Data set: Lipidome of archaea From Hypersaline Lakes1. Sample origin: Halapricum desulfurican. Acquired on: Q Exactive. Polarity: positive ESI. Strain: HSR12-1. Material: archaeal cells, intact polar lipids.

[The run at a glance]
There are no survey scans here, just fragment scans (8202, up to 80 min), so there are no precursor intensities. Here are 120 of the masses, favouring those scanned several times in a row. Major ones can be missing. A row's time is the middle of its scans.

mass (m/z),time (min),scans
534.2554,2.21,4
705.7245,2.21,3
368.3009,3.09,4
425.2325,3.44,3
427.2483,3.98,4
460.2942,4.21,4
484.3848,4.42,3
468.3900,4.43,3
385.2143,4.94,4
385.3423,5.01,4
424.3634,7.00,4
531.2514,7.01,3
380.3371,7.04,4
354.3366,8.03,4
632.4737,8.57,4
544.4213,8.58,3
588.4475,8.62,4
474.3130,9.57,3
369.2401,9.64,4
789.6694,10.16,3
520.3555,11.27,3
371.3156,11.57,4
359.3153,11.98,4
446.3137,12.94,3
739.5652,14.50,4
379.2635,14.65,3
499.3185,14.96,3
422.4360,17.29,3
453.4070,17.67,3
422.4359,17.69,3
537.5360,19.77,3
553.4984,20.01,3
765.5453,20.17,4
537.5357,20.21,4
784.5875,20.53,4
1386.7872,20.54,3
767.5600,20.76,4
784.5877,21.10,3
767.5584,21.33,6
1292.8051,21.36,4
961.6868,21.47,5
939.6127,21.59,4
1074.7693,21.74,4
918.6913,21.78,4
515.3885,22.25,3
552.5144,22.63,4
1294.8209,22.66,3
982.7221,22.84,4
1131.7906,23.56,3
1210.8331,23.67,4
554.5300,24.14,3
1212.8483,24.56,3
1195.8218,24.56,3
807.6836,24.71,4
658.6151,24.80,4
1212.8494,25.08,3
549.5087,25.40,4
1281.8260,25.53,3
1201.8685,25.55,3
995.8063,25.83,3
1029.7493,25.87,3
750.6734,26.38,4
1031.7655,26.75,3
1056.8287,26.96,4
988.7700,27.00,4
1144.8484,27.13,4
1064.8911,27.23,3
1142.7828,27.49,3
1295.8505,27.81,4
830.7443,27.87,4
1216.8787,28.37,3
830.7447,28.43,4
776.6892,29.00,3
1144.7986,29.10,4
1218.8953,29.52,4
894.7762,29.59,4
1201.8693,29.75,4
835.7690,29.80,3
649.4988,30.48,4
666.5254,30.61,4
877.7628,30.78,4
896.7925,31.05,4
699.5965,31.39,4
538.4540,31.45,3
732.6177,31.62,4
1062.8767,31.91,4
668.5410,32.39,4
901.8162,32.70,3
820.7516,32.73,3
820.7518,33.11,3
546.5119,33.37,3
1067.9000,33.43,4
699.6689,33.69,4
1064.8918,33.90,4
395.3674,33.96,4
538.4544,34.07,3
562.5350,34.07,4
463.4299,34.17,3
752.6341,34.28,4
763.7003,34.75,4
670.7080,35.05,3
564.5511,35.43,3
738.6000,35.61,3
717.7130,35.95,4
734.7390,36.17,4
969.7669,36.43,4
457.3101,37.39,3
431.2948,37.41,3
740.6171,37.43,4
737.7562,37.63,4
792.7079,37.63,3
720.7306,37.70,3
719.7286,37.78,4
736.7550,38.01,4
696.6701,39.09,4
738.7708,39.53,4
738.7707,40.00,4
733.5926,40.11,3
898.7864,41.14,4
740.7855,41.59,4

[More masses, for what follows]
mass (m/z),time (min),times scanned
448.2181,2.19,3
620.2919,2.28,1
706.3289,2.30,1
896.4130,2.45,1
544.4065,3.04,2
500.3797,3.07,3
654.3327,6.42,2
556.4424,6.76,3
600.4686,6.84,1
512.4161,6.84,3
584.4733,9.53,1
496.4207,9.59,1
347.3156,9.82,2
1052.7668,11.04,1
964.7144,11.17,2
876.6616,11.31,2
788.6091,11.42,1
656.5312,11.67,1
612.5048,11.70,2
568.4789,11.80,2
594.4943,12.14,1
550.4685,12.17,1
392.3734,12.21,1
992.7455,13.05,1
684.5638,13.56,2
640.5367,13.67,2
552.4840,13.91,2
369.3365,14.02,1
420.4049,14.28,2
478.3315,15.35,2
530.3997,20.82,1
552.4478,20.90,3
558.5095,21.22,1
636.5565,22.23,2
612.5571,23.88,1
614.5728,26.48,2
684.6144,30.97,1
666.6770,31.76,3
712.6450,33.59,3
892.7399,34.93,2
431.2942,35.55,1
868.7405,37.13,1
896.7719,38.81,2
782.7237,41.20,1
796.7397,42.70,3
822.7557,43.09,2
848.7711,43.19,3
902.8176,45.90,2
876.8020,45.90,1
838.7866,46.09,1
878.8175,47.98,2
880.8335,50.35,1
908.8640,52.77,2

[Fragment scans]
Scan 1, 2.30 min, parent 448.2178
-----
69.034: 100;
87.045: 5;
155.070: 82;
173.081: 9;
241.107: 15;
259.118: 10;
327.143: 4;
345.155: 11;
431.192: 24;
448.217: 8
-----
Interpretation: Tentatively CC1CC(=O)OC(C)CC(=O)OC(C)CC(=O)OC(C)CC(=O)OC(C)CC(=O)O1 (C20H30O10, [M+NH4]+). Likely class: Carboxylic acids and derivatives.
Possible structures for C20H30O10 [M+NH4]+ (probability): 52% CC1CC(=O)OC(C)CC(=O)OC(C)CC(=O)OC(C)CC(=O)OC(C)CC(=O)O1 | 48% none of these
Annotated peaks: 69.034 = C4H5O+ | 87.045 = C4H7O2+ | 155.070 = C8H11O3+ | 173.081 = C8H13O4+ | 448.217 = precursor

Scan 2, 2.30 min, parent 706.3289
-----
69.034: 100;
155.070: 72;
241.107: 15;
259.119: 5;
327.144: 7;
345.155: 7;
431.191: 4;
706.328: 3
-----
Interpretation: Tentatively CC1CC(=O)OC(C)CC(=O)OC(C)CC(=O)OC(C)CC(=O)OC(C)CC(=O)OC(C)CC(=O)OC(C)CC(=O)OC(C)CC(=O)O1 (C32H48O16, [M+NH4]+).
Possible structures for C32H48O16 [M+NH4]+ (probability): 68% CC1CC(=O)OC(C)CC(=O)OC(C)CC(=O)OC(C)CC(=O)OC(C)CC(=O)OC(C)CC(=O)OC(C)CC(=O)OC(C)CC(=O)O1 | 32% none of these
Annotated peaks: 69.034 = C4H5O+ | 155.070 = C8H11O3+ | 241.107 = C12H17O5+ | 259.119 = C12H19O6+ | 327.144 = C16H23O7+ | 706.328 = precursor

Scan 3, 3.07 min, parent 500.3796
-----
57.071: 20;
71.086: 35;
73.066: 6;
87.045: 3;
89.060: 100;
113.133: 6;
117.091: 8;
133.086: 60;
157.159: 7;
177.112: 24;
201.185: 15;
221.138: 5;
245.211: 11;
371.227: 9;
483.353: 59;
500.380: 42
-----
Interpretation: Tentatively CCCCCCCCOCCOCCOCCOCCOCCOCCOCCOCCO (C24H50O9, [M+NH4]+). Likely class: Organooxygen compounds.
Possible structures for C24H50O9 [M+NH4]+ (probability): 64% CCCCCCCCOCCOCCOCCOCCOCCOCCOCCOCCO | 36% none of these
Annotated peaks: 57.071 = C4H9+ | 71.086 = C5H11+ | 73.066 = C4H9O+ | 89.060 = C4H9O2+ | 113.133 = C8H17+ | 117.091 = C6H13O2+ | 133.086 = C6H13O3+ | 157.159 = C10H21O+ | 177.112 = C8H17O4+ | 201.185 = C12H25O2+ | 500.380 = precursor

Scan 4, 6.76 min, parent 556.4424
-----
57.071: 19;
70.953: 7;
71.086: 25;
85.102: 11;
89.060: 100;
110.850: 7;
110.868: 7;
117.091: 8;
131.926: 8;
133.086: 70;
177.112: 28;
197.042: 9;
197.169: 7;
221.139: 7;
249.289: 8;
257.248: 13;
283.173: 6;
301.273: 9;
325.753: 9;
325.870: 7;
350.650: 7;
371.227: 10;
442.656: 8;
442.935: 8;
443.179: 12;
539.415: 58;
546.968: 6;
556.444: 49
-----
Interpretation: Tentatively Octaethylene glycol monododecyl ether, CCCCCCCCCCCCOCCOCCOCCOCCOCCOCCOCCOCCO or a related isomer (C28H58O9, [M+NH4]+). Likely class: Organooxygen compounds.
Annotated peaks: 57.071 = C4H9+ | 71.086 = C5H11+ | 85.102 = C6H13+ | 89.060 = C4H9O2+ | 117.091 = C6H13O2+ | 133.086 = C6H13O3+ | 177.112 = C8H17O4+ | 221.139 = C10H21O5+ | 556.444 = precursor

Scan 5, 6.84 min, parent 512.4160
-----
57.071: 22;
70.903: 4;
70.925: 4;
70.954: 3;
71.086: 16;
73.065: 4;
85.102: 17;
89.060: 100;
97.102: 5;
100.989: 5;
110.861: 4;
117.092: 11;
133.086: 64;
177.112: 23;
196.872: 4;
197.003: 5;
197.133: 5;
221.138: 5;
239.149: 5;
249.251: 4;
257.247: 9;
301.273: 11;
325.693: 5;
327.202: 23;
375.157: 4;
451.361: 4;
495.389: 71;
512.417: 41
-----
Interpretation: Tentatively Dodecylheptaglycol, CCCCCCCCCCCCOCCOCCOCCOCCOCCOCCOCCO or a related isomer (C26H54O8, [M+NH4]+). Likely class: Organooxygen compounds.
Annotated peaks: 57.071 = C4H9+ | 71.086 = C5H11+ | 85.102 = C6H13+ | 89.060 = C4H9O2+ | 97.102 = C7H13+ | 117.092 = C6H13O2+ | 133.086 = C6H13O3+ | 177.112 = C8H17O4+ | 197.133 = C15H17+ | 221.138 = C10H21O5+ | 512.417 = precursor

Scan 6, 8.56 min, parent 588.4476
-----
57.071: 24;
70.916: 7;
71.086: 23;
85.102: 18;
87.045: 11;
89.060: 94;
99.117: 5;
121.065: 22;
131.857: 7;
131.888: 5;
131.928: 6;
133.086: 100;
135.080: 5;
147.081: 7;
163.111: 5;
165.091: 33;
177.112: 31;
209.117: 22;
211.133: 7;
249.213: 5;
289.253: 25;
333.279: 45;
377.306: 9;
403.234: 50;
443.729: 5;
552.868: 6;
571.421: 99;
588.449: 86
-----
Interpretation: Tentatively CCCCCCCCCCCCc1ccc(OCCOCCOCCOCCOCCOCCOCCO)cc1 or a related isomer (C32H58O8, [M+NH4]+).
Possible structures for C32H58O8 [M+NH4]+ (probability): 9% CCCCCCCCCCCCc1ccc(OCCOCCOCCOCCOCCOCCOCCO)cc1 | 3% CCCCCCCCCCC(C)c1ccc(OCCOCCOCCOCCOCCOCCOCCO)cc1 (in silico) | 88% none of these
Annotated peaks: 57.071 = C4H9+ | 71.086 = C5H11+ | 85.102 = C6H13+ | 87.045 = C4H7O2+ | 99.117 = C7H15+ | 121.065 = C8H9O+ | 135.080 = C9H11O+ | 147.081 = C10H11O+ | 165.091 = C10H13O2+ | 209.117 = C12H17O3+ | 211.133 = C12H19O3+ | 403.234 = C20H35O8+ | 571.421 = C32H59O8+ | 588.449 = precursor

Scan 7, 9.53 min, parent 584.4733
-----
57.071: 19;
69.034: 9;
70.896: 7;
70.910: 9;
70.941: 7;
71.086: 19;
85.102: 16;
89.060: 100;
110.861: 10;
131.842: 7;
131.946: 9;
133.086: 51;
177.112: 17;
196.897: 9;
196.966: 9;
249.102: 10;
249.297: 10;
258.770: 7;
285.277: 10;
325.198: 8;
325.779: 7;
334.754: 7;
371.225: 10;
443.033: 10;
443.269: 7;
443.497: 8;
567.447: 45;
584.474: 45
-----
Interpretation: Tentatively CCCCCCCCCCCCCCOCCOCCOCCOCCOCCOCCOCCOCCO or a related isomer (C30H62O9, [M+NH4]+). Likely class: Organooxygen compounds.
Annotated peaks: 57.071 = C4H9+ | 69.034 = C4H5O+ | 71.086 = C5H11+ | 85.102 = C6H13+ | 89.060 = C4H9O2+ | 133.086 = C6H13O3+ | 177.112 = C8H17O4+ | 584.474 = precursor

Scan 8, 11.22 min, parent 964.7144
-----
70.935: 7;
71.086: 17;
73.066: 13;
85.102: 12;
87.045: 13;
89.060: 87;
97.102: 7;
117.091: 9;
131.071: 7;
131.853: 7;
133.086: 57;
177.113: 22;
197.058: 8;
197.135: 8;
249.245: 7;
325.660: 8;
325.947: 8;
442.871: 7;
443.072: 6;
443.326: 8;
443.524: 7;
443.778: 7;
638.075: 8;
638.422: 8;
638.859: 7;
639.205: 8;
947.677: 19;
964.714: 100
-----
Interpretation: Tentatively CCCCCCCCCCCCCCCCOCCOCCOCCOCCOCCOCCOCCOCCOCCOCCOCCOCCOCCOCCOCCOCCO or a related isomer (C48H98O17, [M+NH4]+). Likely class: Organooxygen compounds. A better scan would help confirm this.
Annotated peaks: 71.086 = C5H11+ | 73.066 = C4H9O+ | 85.102 = C6H13+ | 87.045 = C4H7O2+ | 89.060 = C4H9O2+ | 97.102 = C7H13+ | 117.091 = C6H13O2+ | 131.071 = C6H11O3+ | 133.086 = C6H13O3+ | 177.113 = C8H17O4+ | 964.714 = precursor

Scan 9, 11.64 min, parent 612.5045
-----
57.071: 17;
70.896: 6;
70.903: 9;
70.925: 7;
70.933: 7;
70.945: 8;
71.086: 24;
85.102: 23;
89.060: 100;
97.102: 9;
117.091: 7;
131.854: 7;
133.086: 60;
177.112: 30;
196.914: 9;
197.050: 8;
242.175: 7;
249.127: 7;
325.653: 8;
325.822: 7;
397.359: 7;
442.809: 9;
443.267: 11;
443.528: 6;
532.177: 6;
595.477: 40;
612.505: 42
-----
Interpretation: Tentatively CCCCCCCCCCCCCCCCOCCOCCOCCOCCOCCOCCOCCOCCO or a related isomer (C32H66O9, [M+NH4]+). Likely class: Organooxygen compounds.
Annotated peaks: 57.071 = C4H9+ | 71.086 = C5H11+ | 85.102 = C6H13+ | 97.102 = C7H13+ | 117.091 = C6H13O2+ | 612.505 = precursor

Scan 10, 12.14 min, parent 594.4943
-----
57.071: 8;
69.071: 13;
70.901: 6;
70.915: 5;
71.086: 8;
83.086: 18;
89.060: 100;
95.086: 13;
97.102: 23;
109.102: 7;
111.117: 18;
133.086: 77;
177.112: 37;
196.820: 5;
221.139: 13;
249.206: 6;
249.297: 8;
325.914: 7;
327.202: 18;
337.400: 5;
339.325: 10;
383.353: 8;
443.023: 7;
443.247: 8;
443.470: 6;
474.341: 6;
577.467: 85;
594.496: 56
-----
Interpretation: Tentatively CCCCCCCCC=CCCCCCCCCOCCOCCOCCOCCOCCOCCOCCO or a related isomer (C32H64O8, [M+NH4]+). Likely class: Organooxygen compounds.
Annotated peaks: 57.071 = C4H9+ | 69.071 = C5H9+ | 71.086 = C5H11+ | 83.086 = C6H11+ | 95.086 = C7H11+ | 97.102 = C7H13+ | 109.102 = C8H13+ | 111.117 = C8H15+ | 594.496 = precursor

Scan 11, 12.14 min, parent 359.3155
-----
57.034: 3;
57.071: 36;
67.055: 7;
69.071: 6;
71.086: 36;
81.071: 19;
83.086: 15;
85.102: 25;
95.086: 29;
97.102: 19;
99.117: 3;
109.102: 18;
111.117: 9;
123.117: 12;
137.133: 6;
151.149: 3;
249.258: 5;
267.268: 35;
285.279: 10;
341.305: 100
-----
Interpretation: Lipid MG 18:0 (C21H42O4, [M+H]+), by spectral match.
Annotated peaks: 57.034 = C3H5O+ | 57.071 = C4H9+ | 67.055 = C5H7+ | 69.071 = C5H9+ | 71.086 = C5H11+ | 81.071 = C6H9+ | 83.086 = C6H11+ | 85.102 = C6H13+ | 95.086 = C7H11+ | 97.102 = C7H13+ | 99.117 = C7H15+ | 109.102 = C8H13+ | 111.117 = C8H15+ | 123.117 = C9H15+ | 137.133 = C10H17+ | 151.149 = C11H19+ | 249.258 = C18H33+

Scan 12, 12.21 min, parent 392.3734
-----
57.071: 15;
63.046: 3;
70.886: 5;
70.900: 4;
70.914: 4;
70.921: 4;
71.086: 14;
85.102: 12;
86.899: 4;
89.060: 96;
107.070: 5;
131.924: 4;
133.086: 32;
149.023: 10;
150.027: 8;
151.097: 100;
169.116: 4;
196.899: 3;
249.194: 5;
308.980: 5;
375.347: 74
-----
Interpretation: Tentatively 2-[2-(2-hexadecoxyethoxy)ethoxy]ethanol, CCCCCCCCCCCCCCCCOCCOCCOCCO or a related isomer (C22H46O4, [M+NH4]+). Likely class: Organooxygen compounds.
Annotated peaks: 57.071 = C4H9+ | 71.086 = C5H11+ | 85.102 = C6H13+ | 107.070 = C4H11O3+ | 151.097 = C6H15O4+

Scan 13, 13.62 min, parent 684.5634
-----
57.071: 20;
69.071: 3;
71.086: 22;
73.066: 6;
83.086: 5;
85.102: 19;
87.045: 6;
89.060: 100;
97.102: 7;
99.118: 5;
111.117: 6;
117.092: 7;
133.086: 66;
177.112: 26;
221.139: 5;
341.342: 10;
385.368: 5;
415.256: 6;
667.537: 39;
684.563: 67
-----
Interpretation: [M+NH4]+ of C36H74O10; probably CCCCCCCCCCCCCCCCCCOCCOCCOCCOCCOCCOCCOCCOCCOCCO or a near isomer.
Annotated peaks: 57.071 = C4H9+ | 71.086 = C5H11+ | 73.066 = C4H9O+ | 83.086 = C6H11+ | 85.102 = C6H13+ | 87.045 = C4H7O2+ | 97.102 = C7H13+ | 99.118 = C7H15+ | 111.117 = C8H15+ | 117.092 = C6H13O2+ | 341.342 = C22H45O2+ | 415.256 = C18H39O10+ | 667.537 = C36H75O10+ | 684.563 = precursor

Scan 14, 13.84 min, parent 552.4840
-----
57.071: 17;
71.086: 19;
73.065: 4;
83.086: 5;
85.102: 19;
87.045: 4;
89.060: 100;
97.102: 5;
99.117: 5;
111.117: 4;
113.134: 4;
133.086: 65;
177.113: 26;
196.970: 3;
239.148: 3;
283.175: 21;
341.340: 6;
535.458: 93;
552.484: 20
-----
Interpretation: Tentatively CCCCCCCCCCCCCCCCCCOCCOCCOCCOCCOCCOCCO or a related isomer (C30H62O7, [M+NH4]+).
Annotated peaks: 57.071 = C4H9+ | 71.086 = C5H11+ | 73.065 = C4H9O+ | 83.086 = C6H11+ | 85.102 = C6H13+ | 97.102 = C7H13+ | 99.117 = C7H15+ | 111.117 = C8H15+ | 552.484 = precursor

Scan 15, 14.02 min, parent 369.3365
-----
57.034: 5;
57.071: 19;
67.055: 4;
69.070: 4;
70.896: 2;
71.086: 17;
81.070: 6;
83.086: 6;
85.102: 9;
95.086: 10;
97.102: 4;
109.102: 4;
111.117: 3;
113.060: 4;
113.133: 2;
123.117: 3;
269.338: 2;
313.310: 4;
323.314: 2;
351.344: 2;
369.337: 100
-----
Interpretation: Probably MG 20:0, C23H46O4, as [M+H-H2O]+.
Annotated peaks: 57.034 = C3H5O+ | 57.071 = C4H9+ | 67.055 = C5H7+ | 69.070 = C5H9+ | 71.086 = C5H11+ | 81.070 = C6H9+ | 83.086 = C6H11+ | 85.102 = C6H13+ | 95.086 = C7H11+ | 97.102 = C7H13+ | 109.102 = C8H13+ | 111.117 = C8H15+ | 113.060 = C6H9O2+ | 113.133 = C8H17+ | 123.117 = C9H15+ | 369.337 = precursor

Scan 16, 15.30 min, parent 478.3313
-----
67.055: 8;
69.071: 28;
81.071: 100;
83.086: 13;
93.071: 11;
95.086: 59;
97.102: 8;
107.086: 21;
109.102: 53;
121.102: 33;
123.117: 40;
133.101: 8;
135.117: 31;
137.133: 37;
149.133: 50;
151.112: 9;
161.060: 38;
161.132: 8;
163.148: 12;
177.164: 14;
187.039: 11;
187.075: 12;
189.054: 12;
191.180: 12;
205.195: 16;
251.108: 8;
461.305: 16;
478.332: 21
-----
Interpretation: Tentatively 2,3-epoxymenatetrenone, CC(C)=CCCC(C)=CCCC(C)=CCCC(C)=CCC12OC1(C)C(=O)c1ccccc1C2=O (C31H40O3, [M+NH4]+).
Possible structures for C31H40O3 [M+NH4]+ (probability): 61% 2,3-epoxymenatetrenone, CC(C)=CCCC(C)=CCCC(C)=CCCC(C)=CCC12OC1(C)C(=O)c1ccccc1C2=O | 39% none of these
Annotated peaks: 67.055 = C5H7+ | 69.071 = C5H9+ | 81.071 = C6H9+ | 83.086 = C6H11+ | 93.071 = C7H9+ | 95.086 = C7H11+ | 97.102 = C7H13+ | 107.086 = C8H11+ | 109.102 = C8H13+ | 121.102 = C9H13+ | 123.117 = C9H15+ | 133.101 = C10H13+ | 135.117 = C10H15+ | 137.133 = C10H17+ | 149.133 = C11H17+ | 151.112 = C10H15O+ | 161.060 = C10H9O2+ | 161.132 = C12H17+ | 163.148 = C12H19+ | 177.164 = C13H21+ | 187.039 = C11H7O3+ | 187.075 = C12H11O2+ | 191.180 = C14H23+ | 205.195 = C15H25+ | 251.108 = C17H15O2+ | 478.332 = precursor

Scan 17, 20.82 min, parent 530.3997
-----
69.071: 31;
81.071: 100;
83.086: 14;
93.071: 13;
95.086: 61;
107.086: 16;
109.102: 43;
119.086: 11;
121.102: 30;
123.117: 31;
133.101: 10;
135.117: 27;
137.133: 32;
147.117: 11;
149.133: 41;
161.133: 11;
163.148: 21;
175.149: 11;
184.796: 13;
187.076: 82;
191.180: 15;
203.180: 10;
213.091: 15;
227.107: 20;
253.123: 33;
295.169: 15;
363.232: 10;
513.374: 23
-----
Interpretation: Tentatively CC(C)=CCCC(C)=CCCC(C)=CCCC(C)=CCCC(C)=CCC1=C(C)C(=O)c2ccccc2C1=O (C36H48O2, [M+NH4]+).
Possible structures for C36H48O2 [M+NH4]+ (probability): 59% CC(C)=CCCC(C)=CCCC(C)=CCCC(C)=CCCC(C)=CCC1=C(C)C(=O)c2ccccc2C1=O | 41% none of these
Annotated peaks: 69.071 = C5H9+ | 81.071 = C6H9+ | 83.086 = C6H11+ | 93.071 = C7H9+ | 95.086 = C7H11+ | 107.086 = C8H11+ | 109.102 = C8H13+ | 119.086 = C9H11+ | 121.102 = C9H13+ | 123.117 = C9H15+ | 133.101 = C10H13+ | 135.117 = C10H15+ | 137.133 = C10H17+ | 147.117 = C11H15+ | 149.133 = C11H17+ | 161.133 = C12H17+ | 163.148 = C12H19+ | 175.149 = C13H19+ | 187.076 = C12H11O2+ | 191.180 = C14H23+ | 203.180 = C15H23+ | 213.091 = C14H13O2+ | 227.107 = C15H15O2+ | 253.123 = C17H17O2+ | 513.374 = C36H49O2+

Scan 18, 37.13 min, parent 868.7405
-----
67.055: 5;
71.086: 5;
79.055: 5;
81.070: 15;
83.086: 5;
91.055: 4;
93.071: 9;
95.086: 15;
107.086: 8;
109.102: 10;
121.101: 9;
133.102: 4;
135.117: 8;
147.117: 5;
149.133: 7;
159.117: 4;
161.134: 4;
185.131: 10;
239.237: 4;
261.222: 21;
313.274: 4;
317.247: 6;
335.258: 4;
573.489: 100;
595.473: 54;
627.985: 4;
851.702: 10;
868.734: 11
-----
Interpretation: Level 3: TG 52:6 | C55H94O6 | [M+NH4]+.
Annotated peaks: 67.055 = C5H7+ | 71.086 = C5H11+ | 79.055 = C6H7+ | 81.070 = C6H9+ | 83.086 = C6H11+ | 91.055 = C7H7+ | 93.071 = C7H9+ | 95.086 = C7H11+ | 107.086 = C8H11+ | 109.102 = C8H13+ | 121.101 = C9H13+ | 133.102 = C10H13+ | 135.117 = C10H15+ | 147.117 = C11H15+ | 149.133 = C11H17+ | 159.117 = C12H15+ | 161.134 = C12H17+ | 261.222 = C18H29O+ | 573.489 = C37H65O4+ | 868.734 = precursor

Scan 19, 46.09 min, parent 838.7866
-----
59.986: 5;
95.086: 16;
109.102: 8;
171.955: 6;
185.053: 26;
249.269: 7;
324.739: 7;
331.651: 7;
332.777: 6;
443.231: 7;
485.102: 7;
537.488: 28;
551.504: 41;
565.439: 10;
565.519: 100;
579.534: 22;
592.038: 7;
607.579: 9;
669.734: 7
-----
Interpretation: Lipid: TG 49:0 (C52H100O6, [M+NH4]+).
Annotated peaks: 95.086 = C7H11+ | 109.102 = C8H13+

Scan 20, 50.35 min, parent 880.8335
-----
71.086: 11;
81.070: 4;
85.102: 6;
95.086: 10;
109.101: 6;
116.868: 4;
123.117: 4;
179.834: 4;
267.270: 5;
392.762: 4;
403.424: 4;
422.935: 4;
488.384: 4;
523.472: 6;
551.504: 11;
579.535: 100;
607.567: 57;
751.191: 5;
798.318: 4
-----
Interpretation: [M+NH4]+ of TG 52:0, C55H106O6 (rule-based lipid annotation).
Annotated peaks: 71.086 = C5H11+ | 81.070 = C6H9+ | 85.102 = C6H13+ | 95.086 = C7H11+ | 109.101 = C8H13+ | 267.270 = C18H35O+

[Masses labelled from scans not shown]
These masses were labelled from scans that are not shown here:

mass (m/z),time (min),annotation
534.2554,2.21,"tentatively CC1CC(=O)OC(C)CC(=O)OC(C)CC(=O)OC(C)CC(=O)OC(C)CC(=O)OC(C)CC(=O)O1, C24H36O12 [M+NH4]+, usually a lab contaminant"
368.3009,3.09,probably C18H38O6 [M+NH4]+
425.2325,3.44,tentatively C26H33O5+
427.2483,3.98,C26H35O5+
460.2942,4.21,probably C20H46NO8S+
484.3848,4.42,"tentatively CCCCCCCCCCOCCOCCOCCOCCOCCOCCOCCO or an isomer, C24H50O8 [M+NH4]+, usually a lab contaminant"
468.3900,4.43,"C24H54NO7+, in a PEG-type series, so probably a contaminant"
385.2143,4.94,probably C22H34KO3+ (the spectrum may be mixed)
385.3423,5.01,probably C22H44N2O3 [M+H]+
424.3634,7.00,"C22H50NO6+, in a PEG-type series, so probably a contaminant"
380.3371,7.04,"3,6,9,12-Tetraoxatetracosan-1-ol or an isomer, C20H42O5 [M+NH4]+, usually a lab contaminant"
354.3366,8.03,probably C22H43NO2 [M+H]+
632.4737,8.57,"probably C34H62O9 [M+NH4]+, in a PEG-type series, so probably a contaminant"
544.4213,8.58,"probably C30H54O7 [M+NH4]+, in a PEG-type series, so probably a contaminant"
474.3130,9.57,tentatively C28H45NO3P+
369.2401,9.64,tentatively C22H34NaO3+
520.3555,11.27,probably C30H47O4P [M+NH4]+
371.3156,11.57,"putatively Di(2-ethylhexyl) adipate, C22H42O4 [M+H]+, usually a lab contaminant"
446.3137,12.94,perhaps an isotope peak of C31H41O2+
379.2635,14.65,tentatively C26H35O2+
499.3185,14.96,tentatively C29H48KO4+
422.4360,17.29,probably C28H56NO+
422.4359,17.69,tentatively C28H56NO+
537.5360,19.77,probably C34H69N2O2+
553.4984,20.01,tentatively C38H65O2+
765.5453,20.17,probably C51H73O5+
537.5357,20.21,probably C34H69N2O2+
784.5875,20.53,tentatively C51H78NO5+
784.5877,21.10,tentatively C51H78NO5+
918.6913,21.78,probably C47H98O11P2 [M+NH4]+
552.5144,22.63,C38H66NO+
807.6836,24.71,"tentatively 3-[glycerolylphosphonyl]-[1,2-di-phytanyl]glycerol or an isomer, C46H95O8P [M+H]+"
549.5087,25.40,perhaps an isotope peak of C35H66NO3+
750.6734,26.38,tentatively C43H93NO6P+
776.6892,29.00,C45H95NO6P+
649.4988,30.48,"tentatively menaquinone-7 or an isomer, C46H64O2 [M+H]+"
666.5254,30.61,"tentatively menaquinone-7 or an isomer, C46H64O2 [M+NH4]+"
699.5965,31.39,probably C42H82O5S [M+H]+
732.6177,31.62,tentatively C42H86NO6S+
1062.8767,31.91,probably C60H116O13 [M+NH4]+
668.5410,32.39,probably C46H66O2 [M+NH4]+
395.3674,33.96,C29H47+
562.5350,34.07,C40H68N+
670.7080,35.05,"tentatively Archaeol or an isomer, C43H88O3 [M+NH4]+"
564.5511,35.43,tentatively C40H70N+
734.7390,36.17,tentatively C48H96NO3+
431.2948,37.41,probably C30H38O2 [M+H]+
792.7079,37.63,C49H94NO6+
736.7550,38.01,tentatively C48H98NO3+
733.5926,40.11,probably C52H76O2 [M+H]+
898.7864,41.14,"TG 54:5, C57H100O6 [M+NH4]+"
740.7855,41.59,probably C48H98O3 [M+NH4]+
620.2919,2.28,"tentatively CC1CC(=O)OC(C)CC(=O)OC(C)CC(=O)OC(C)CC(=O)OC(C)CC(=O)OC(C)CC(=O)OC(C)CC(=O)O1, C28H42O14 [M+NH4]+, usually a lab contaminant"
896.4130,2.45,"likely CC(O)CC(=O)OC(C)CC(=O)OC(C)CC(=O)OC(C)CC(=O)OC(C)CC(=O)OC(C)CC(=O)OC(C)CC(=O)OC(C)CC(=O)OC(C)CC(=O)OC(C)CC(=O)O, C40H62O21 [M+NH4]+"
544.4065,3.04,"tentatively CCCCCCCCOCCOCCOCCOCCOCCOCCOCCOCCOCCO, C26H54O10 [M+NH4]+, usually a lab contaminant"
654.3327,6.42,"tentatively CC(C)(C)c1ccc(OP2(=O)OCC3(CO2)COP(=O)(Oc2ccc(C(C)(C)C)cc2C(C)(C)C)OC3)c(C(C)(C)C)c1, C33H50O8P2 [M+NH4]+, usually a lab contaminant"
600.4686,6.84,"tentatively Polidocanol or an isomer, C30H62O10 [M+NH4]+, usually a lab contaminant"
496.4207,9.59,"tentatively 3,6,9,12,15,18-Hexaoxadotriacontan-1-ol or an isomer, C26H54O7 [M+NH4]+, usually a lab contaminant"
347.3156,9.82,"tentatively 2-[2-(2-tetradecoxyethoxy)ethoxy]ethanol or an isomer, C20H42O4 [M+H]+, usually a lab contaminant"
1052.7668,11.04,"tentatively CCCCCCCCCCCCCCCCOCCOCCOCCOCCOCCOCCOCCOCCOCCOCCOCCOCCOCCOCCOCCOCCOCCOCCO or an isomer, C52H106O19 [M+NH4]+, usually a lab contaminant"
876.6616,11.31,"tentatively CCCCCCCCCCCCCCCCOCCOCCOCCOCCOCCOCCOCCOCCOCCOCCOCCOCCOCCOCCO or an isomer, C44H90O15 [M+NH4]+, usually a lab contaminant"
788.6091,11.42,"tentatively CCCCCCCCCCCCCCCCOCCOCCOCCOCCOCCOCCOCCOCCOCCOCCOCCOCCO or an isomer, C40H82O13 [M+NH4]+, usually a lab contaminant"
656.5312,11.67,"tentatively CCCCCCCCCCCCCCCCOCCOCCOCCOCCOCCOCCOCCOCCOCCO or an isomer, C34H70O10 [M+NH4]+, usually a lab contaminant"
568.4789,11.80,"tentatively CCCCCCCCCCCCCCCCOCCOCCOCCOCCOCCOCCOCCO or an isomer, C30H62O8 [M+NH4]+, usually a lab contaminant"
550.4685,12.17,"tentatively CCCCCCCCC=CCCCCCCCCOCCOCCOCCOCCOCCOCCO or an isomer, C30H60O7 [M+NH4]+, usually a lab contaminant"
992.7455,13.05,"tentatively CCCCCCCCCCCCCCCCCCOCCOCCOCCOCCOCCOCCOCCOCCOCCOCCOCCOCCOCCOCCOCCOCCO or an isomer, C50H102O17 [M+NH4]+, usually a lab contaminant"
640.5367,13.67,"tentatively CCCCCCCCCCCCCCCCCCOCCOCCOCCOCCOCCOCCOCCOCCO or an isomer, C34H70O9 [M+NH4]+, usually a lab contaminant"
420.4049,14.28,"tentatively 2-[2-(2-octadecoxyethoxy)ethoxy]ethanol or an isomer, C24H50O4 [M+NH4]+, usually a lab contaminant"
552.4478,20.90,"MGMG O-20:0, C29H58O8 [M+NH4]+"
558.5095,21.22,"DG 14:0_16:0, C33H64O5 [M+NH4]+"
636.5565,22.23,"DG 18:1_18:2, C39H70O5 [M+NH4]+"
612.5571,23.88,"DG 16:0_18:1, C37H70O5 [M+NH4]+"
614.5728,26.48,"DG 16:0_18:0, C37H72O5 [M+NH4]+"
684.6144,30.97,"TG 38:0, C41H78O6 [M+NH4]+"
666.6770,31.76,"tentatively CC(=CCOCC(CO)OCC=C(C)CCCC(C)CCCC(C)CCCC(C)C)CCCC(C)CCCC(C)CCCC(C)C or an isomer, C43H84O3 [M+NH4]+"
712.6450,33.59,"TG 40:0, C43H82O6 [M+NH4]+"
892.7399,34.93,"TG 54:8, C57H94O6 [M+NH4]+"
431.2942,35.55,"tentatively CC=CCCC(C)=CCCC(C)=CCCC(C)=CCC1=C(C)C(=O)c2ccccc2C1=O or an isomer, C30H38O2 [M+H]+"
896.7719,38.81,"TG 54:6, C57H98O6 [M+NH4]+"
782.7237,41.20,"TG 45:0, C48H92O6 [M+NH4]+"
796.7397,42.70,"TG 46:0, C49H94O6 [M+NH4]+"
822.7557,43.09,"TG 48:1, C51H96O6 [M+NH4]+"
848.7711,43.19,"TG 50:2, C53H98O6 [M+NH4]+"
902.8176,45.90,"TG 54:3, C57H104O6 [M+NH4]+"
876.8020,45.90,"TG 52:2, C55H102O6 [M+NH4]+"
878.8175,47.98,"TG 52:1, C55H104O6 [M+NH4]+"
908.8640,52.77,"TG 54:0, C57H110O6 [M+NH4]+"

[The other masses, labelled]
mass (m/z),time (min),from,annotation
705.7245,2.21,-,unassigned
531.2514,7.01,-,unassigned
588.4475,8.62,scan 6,"tentatively CCCCCCCCCCCCc1ccc(OCCOCCOCCOCCOCCOCCOCCO)cc1 or an isomer, C32H58O8 [M+NH4]+, usually a lab contaminant"
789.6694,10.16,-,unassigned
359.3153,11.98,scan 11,"putatively MG 18:0, C21H42O4 [M+H]+"
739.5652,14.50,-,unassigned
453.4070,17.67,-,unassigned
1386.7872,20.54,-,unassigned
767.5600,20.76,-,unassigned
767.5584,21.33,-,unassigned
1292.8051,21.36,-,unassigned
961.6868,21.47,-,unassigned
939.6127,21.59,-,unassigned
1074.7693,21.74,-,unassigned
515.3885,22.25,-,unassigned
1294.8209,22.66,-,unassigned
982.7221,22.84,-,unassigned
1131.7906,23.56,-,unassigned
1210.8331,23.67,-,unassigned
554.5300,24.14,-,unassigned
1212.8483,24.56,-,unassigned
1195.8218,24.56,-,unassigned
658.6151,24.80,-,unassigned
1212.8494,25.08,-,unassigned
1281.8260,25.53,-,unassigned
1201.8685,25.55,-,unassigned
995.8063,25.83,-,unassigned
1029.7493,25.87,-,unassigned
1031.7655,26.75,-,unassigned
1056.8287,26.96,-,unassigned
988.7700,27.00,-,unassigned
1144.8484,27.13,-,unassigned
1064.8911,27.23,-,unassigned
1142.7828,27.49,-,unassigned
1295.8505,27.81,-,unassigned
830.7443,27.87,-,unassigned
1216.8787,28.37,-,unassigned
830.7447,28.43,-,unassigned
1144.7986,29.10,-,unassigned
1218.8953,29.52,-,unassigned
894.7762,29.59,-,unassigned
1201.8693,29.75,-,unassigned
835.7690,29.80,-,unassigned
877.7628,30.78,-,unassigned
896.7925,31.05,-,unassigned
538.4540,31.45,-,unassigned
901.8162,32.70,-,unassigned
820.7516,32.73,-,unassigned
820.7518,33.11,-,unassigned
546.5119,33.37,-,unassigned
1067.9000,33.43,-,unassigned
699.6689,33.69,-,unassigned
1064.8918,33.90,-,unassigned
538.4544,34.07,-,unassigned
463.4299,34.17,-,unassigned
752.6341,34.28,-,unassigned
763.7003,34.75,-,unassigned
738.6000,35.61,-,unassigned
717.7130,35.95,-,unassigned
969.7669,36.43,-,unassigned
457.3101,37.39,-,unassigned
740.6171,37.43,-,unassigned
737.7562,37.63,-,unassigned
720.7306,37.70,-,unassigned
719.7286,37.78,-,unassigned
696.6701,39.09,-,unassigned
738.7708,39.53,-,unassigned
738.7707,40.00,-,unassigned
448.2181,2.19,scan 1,"tentatively CC1CC(=O)OC(C)CC(=O)OC(C)CC(=O)OC(C)CC(=O)OC(C)CC(=O)O1, C20H30O10 [M+NH4]+, usually a lab contaminant"
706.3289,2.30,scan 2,"tentatively CC1CC(=O)OC(C)CC(=O)OC(C)CC(=O)OC(C)CC(=O)OC(C)CC(=O)OC(C)CC(=O)OC(C)CC(=O)OC(C)CC(=O)O1, C32H48O16 [M+NH4]+, usually a lab contaminant"
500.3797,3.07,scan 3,"tentatively CCCCCCCCOCCOCCOCCOCCOCCOCCOCCOCCO, C24H50O9 [M+NH4]+, usually a lab contaminant"
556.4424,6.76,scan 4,"tentatively Octaethylene glycol monododecyl ether or an isomer, C28H58O9 [M+NH4]+, usually a lab contaminant"
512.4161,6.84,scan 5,"tentatively Dodecylheptaglycol or an isomer, C26H54O8 [M+NH4]+, usually a lab contaminant"
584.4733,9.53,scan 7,"tentatively CCCCCCCCCCCCCCOCCOCCOCCOCCOCCOCCOCCOCCO or an isomer, C30H62O9 [M+NH4]+, usually a lab contaminant"
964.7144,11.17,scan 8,"tentatively CCCCCCCCCCCCCCCCOCCOCCOCCOCCOCCOCCOCCOCCOCCOCCOCCOCCOCCOCCOCCOCCO or an isomer, C48H98O17 [M+NH4]+, usually a lab contaminant"
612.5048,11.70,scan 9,"tentatively CCCCCCCCCCCCCCCCOCCOCCOCCOCCOCCOCCOCCOCCO or an isomer, C32H66O9 [M+NH4]+, usually a lab contaminant"
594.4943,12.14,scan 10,"tentatively CCCCCCCCC=CCCCCCCCCOCCOCCOCCOCCOCCOCCOCCO or an isomer, C32H64O8 [M+NH4]+, usually a lab contaminant"
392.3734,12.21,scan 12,"tentatively 2-[2-(2-hexadecoxyethoxy)ethoxy]ethanol or an isomer, C22H46O4 [M+NH4]+, usually a lab contaminant"
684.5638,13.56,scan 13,"likely CCCCCCCCCCCCCCCCCCOCCOCCOCCOCCOCCOCCOCCOCCOCCO or an isomer, C36H74O10 [M+NH4]+, usually a lab contaminant"
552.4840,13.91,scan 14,"tentatively CCCCCCCCCCCCCCCCCCOCCOCCOCCOCCOCCOCCO or an isomer, C30H62O7 [M+NH4]+, usually a lab contaminant"
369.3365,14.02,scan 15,"likely MG 20:0, C23H46O4 [M+H-H2O]+"
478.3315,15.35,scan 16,"tentatively 2,3-epoxymenatetrenone, C31H40O3 [M+NH4]+"
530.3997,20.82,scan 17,"tentatively CC(C)=CCCC(C)=CCCC(C)=CCCC(C)=CCCC(C)=CCC1=C(C)C(=O)c2ccccc2C1=O, C36H48O2 [M+NH4]+"
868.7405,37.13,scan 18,"TG 52:6, C55H94O6 [M+NH4]+"
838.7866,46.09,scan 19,"TG 49:0, C52H100O6 [M+NH4]+"
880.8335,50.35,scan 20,"TG 52:0, C55H106O6 [M+NH4]+"

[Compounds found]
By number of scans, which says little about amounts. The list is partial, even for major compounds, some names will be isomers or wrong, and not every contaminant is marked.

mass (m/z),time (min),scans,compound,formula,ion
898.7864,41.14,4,TG 54:5,C57H100O6,[M+NH4]+
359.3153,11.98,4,putatively MG 18:0,C21H42O4,[M+H]+
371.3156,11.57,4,"putatively Di(2-ethylhexyl) adipate, usually a lab contaminant",C22H42O4,[M+H]+
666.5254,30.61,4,tentatively menaquinone-7 or an isomer,C46H64O2,[M+NH4]+
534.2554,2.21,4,"tentatively CC1CC(=O)OC(C)CC(=O)OC(C)CC(=O)OC(C)CC(=O)OC(C)CC(=O)OC(C)CC(=O)O1, usually a lab contaminant",C24H36O12,[M+NH4]+
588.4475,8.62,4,"tentatively CCCCCCCCCCCCc1ccc(OCCOCCOCCOCCOCCOCCOCCO)cc1 or an isomer, usually a lab contaminant",C32H58O8,[M+NH4]+
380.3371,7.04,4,"3,6,9,12-Tetraoxatetracosan-1-ol or an isomer, usually a lab contaminant",C20H42O5,[M+NH4]+
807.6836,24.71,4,"tentatively 3-[glycerolylphosphonyl]-[1,2-di-phytanyl]glycerol or an isomer",C46H95O8P,[M+H]+
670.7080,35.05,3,tentatively Archaeol or an isomer,C43H88O3,[M+NH4]+
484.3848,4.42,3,"tentatively CCCCCCCCCCOCCOCCOCCOCCOCCOCCOCCO or an isomer, usually a lab contaminant",C24H50O8,[M+NH4]+
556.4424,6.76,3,"tentatively Octaethylene glycol monododecyl ether or an isomer, usually a lab contaminant",C28H58O9,[M+NH4]+
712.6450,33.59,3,TG 40:0,C43H82O6,[M+NH4]+
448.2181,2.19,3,"tentatively CC1CC(=O)OC(C)CC(=O)OC(C)CC(=O)OC(C)CC(=O)OC(C)CC(=O)O1, usually a lab contaminant",C20H30O10,[M+NH4]+
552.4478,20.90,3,MGMG O-20:0,C29H58O8,[M+NH4]+
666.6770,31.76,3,tentatively CC(=CCOCC(CO)OCC=C(C)CCCC(C)CCCC(C)CCCC(C)C)CCCC(C)CCCC(C)CCCC(C)C or an isomer,C43H84O3,[M+NH4]+
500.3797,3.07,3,"tentatively CCCCCCCCOCCOCCOCCOCCOCCOCCOCCOCCO, usually a lab contaminant",C24H50O9,[M+NH4]+
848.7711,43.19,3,TG 50:2,C53H98O6,[M+NH4]+
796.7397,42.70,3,TG 46:0,C49H94O6,[M+NH4]+
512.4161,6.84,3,"tentatively Dodecylheptaglycol or an isomer, usually a lab contaminant",C26H54O8,[M+NH4]+
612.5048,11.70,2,"tentatively CCCCCCCCCCCCCCCCOCCOCCOCCOCCOCCOCCOCCOCCO or an isomer, usually a lab contaminant",C32H66O9,[M+NH4]+
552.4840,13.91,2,"tentatively CCCCCCCCCCCCCCCCCCOCCOCCOCCOCCOCCOCCO or an isomer, usually a lab contaminant",C30H62O7,[M+NH4]+
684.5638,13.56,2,"likely CCCCCCCCCCCCCCCCCCOCCOCCOCCOCCOCCOCCOCCOCCOCCO or an isomer, usually a lab contaminant",C36H74O10,[M+NH4]+
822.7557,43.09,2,TG 48:1,C51H96O6,[M+NH4]+
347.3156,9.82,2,"tentatively 2-[2-(2-tetradecoxyethoxy)ethoxy]ethanol or an isomer, usually a lab contaminant",C20H42O4,[M+H]+
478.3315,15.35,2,"tentatively 2,3-epoxymenatetrenone",C31H40O3,[M+NH4]+
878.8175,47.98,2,TG 52:1,C55H104O6,[M+NH4]+
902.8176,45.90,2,TG 54:3,C57H104O6,[M+NH4]+
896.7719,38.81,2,TG 54:6,C57H98O6,[M+NH4]+
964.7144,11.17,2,"tentatively CCCCCCCCCCCCCCCCOCCOCCOCCOCCOCCOCCOCCOCCOCCOCCOCCOCCOCCOCCOCCOCCO or an isomer, usually a lab contaminant",C48H98O17,[M+NH4]+
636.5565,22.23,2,DG 18:1_18:2,C39H70O5,[M+NH4]+
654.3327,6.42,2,"tentatively CC(C)(C)c1ccc(OP2(=O)OCC3(CO2)COP(=O)(Oc2ccc(C(C)(C)C)cc2C(C)(C)C)OC3)c(C(C)(C)C)c1, usually a lab contaminant",C33H50O8P2,[M+NH4]+
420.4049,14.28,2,"tentatively 2-[2-(2-octadecoxyethoxy)ethoxy]ethanol or an isomer, usually a lab contaminant",C24H50O4,[M+NH4]+
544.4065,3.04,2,"tentatively CCCCCCCCOCCOCCOCCOCCOCCOCCOCCOCCOCCO, usually a lab contaminant",C26H54O10,[M+NH4]+
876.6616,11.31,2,"tentatively CCCCCCCCCCCCCCCCOCCOCCOCCOCCOCCOCCOCCOCCOCCOCCOCCOCCOCCOCCO or an isomer, usually a lab contaminant",C44H90O15,[M+NH4]+
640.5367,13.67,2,"tentatively CCCCCCCCCCCCCCCCCCOCCOCCOCCOCCOCCOCCOCCOCCO or an isomer, usually a lab contaminant",C34H70O9,[M+NH4]+
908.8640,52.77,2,TG 54:0,C57H110O6,[M+NH4]+
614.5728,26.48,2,DG 16:0_18:0,C37H72O5,[M+NH4]+
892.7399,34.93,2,TG 54:8,C57H94O6,[M+NH4]+
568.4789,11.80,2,"tentatively CCCCCCCCCCCCCCCCOCCOCCOCCOCCOCCOCCOCCO or an isomer, usually a lab contaminant",C30H62O8,[M+NH4]+
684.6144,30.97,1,TG 38:0,C41H78O6,[M+NH4]+
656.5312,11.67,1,"tentatively CCCCCCCCCCCCCCCCOCCOCCOCCOCCOCCOCCOCCOCCOCCO or an isomer, usually a lab contaminant",C34H70O10,[M+NH4]+
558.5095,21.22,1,DG 14:0_16:0,C33H64O5,[M+NH4]+
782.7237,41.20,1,TG 45:0,C48H92O6,[M+NH4]+
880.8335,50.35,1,TG 52:0,C55H106O6,[M+NH4]+
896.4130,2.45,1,likely CC(O)CC(=O)OC(C)CC(=O)OC(C)CC(=O)OC(C)CC(=O)OC(C)CC(=O)OC(C)CC(=O)OC(C)CC(=O)OC(C)CC(=O)OC(C)CC(=O)OC(C)CC(=O)O,C40H62O21,[M+NH4]+
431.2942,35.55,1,tentatively CC=CCCC(C)=CCCC(C)=CCCC(C)=CCC1=C(C)C(=O)c2ccccc2C1=O or an isomer,C30H38O2,[M+H]+
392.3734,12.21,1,"tentatively 2-[2-(2-hexadecoxyethoxy)ethoxy]ethanol or an isomer, usually a lab contaminant",C22H46O4,[M+NH4]+
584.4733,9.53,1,"tentatively CCCCCCCCCCCCCCOCCOCCOCCOCCOCCOCCOCCOCCO or an isomer, usually a lab contaminant",C30H62O9,[M+NH4]+
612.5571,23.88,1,DG 16:0_18:1,C37H70O5,[M+NH4]+
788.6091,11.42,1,"tentatively CCCCCCCCCCCCCCCCOCCOCCOCCOCCOCCOCCOCCOCCOCCOCCOCCOCCO or an isomer, usually a lab contaminant",C40H82O13,[M+NH4]+
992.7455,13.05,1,"tentatively CCCCCCCCCCCCCCCCCCOCCOCCOCCOCCOCCOCCOCCOCCOCCOCCOCCOCCOCCOCCOCCOCCO or an isomer, usually a lab contaminant",C50H102O17,[M+NH4]+
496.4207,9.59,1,"tentatively 3,6,9,12,15,18-Hexaoxadotriacontan-1-ol or an isomer, usually a lab contaminant",C26H54O7,[M+NH4]+
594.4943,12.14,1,"tentatively CCCCCCCCC=CCCCCCCCCOCCOCCOCCOCCOCCOCCOCCO or an isomer, usually a lab contaminant",C32H64O8,[M+NH4]+
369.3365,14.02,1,likely MG 20:0,C23H46O4,[M+H-H2O]+
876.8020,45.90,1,TG 52:2,C55H102O6,[M+NH4]+
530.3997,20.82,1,tentatively CC(C)=CCCC(C)=CCCC(C)=CCCC(C)=CCCC(C)=CCC1=C(C)C(=O)c2ccccc2C1=O,C36H48O2,[M+NH4]+
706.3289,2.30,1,"tentatively CC1CC(=O)OC(C)CC(=O)OC(C)CC(=O)OC(C)CC(=O)OC(C)CC(=O)OC(C)CC(=O)OC(C)CC(=O)OC(C)CC(=O)O1, usually a lab contaminant",C32H48O16,[M+NH4]+
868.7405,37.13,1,TG 52:6,C55H94O6,[M+NH4]+
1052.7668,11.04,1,"tentatively CCCCCCCCCCCCCCCCOCCOCCOCCOCCOCCOCCOCCOCCOCCOCCOCCOCCOCCOCCOCCOCCOCCOCCO or an isomer, usually a lab contaminant",C52H106O19,[M+NH4]+
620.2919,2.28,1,"tentatively CC1CC(=O)OC(C)CC(=O)OC(C)CC(=O)OC(C)CC(=O)OC(C)CC(=O)OC(C)CC(=O)OC(C)CC(=O)O1, usually a lab contaminant",C28H42O14,[M+NH4]+
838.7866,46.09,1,TG 49:0,C52H100O6,[M+NH4]+
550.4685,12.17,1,"tentatively CCCCCCCCC=CCCCCCCCCOCCOCCOCCOCCOCCOCCO or an isomer, usually a lab contaminant",C30H60O7,[M+NH4]+
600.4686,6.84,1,"tentatively Polidocanol or an isomer, usually a lab contaminant",C30H62O10,[M+NH4]+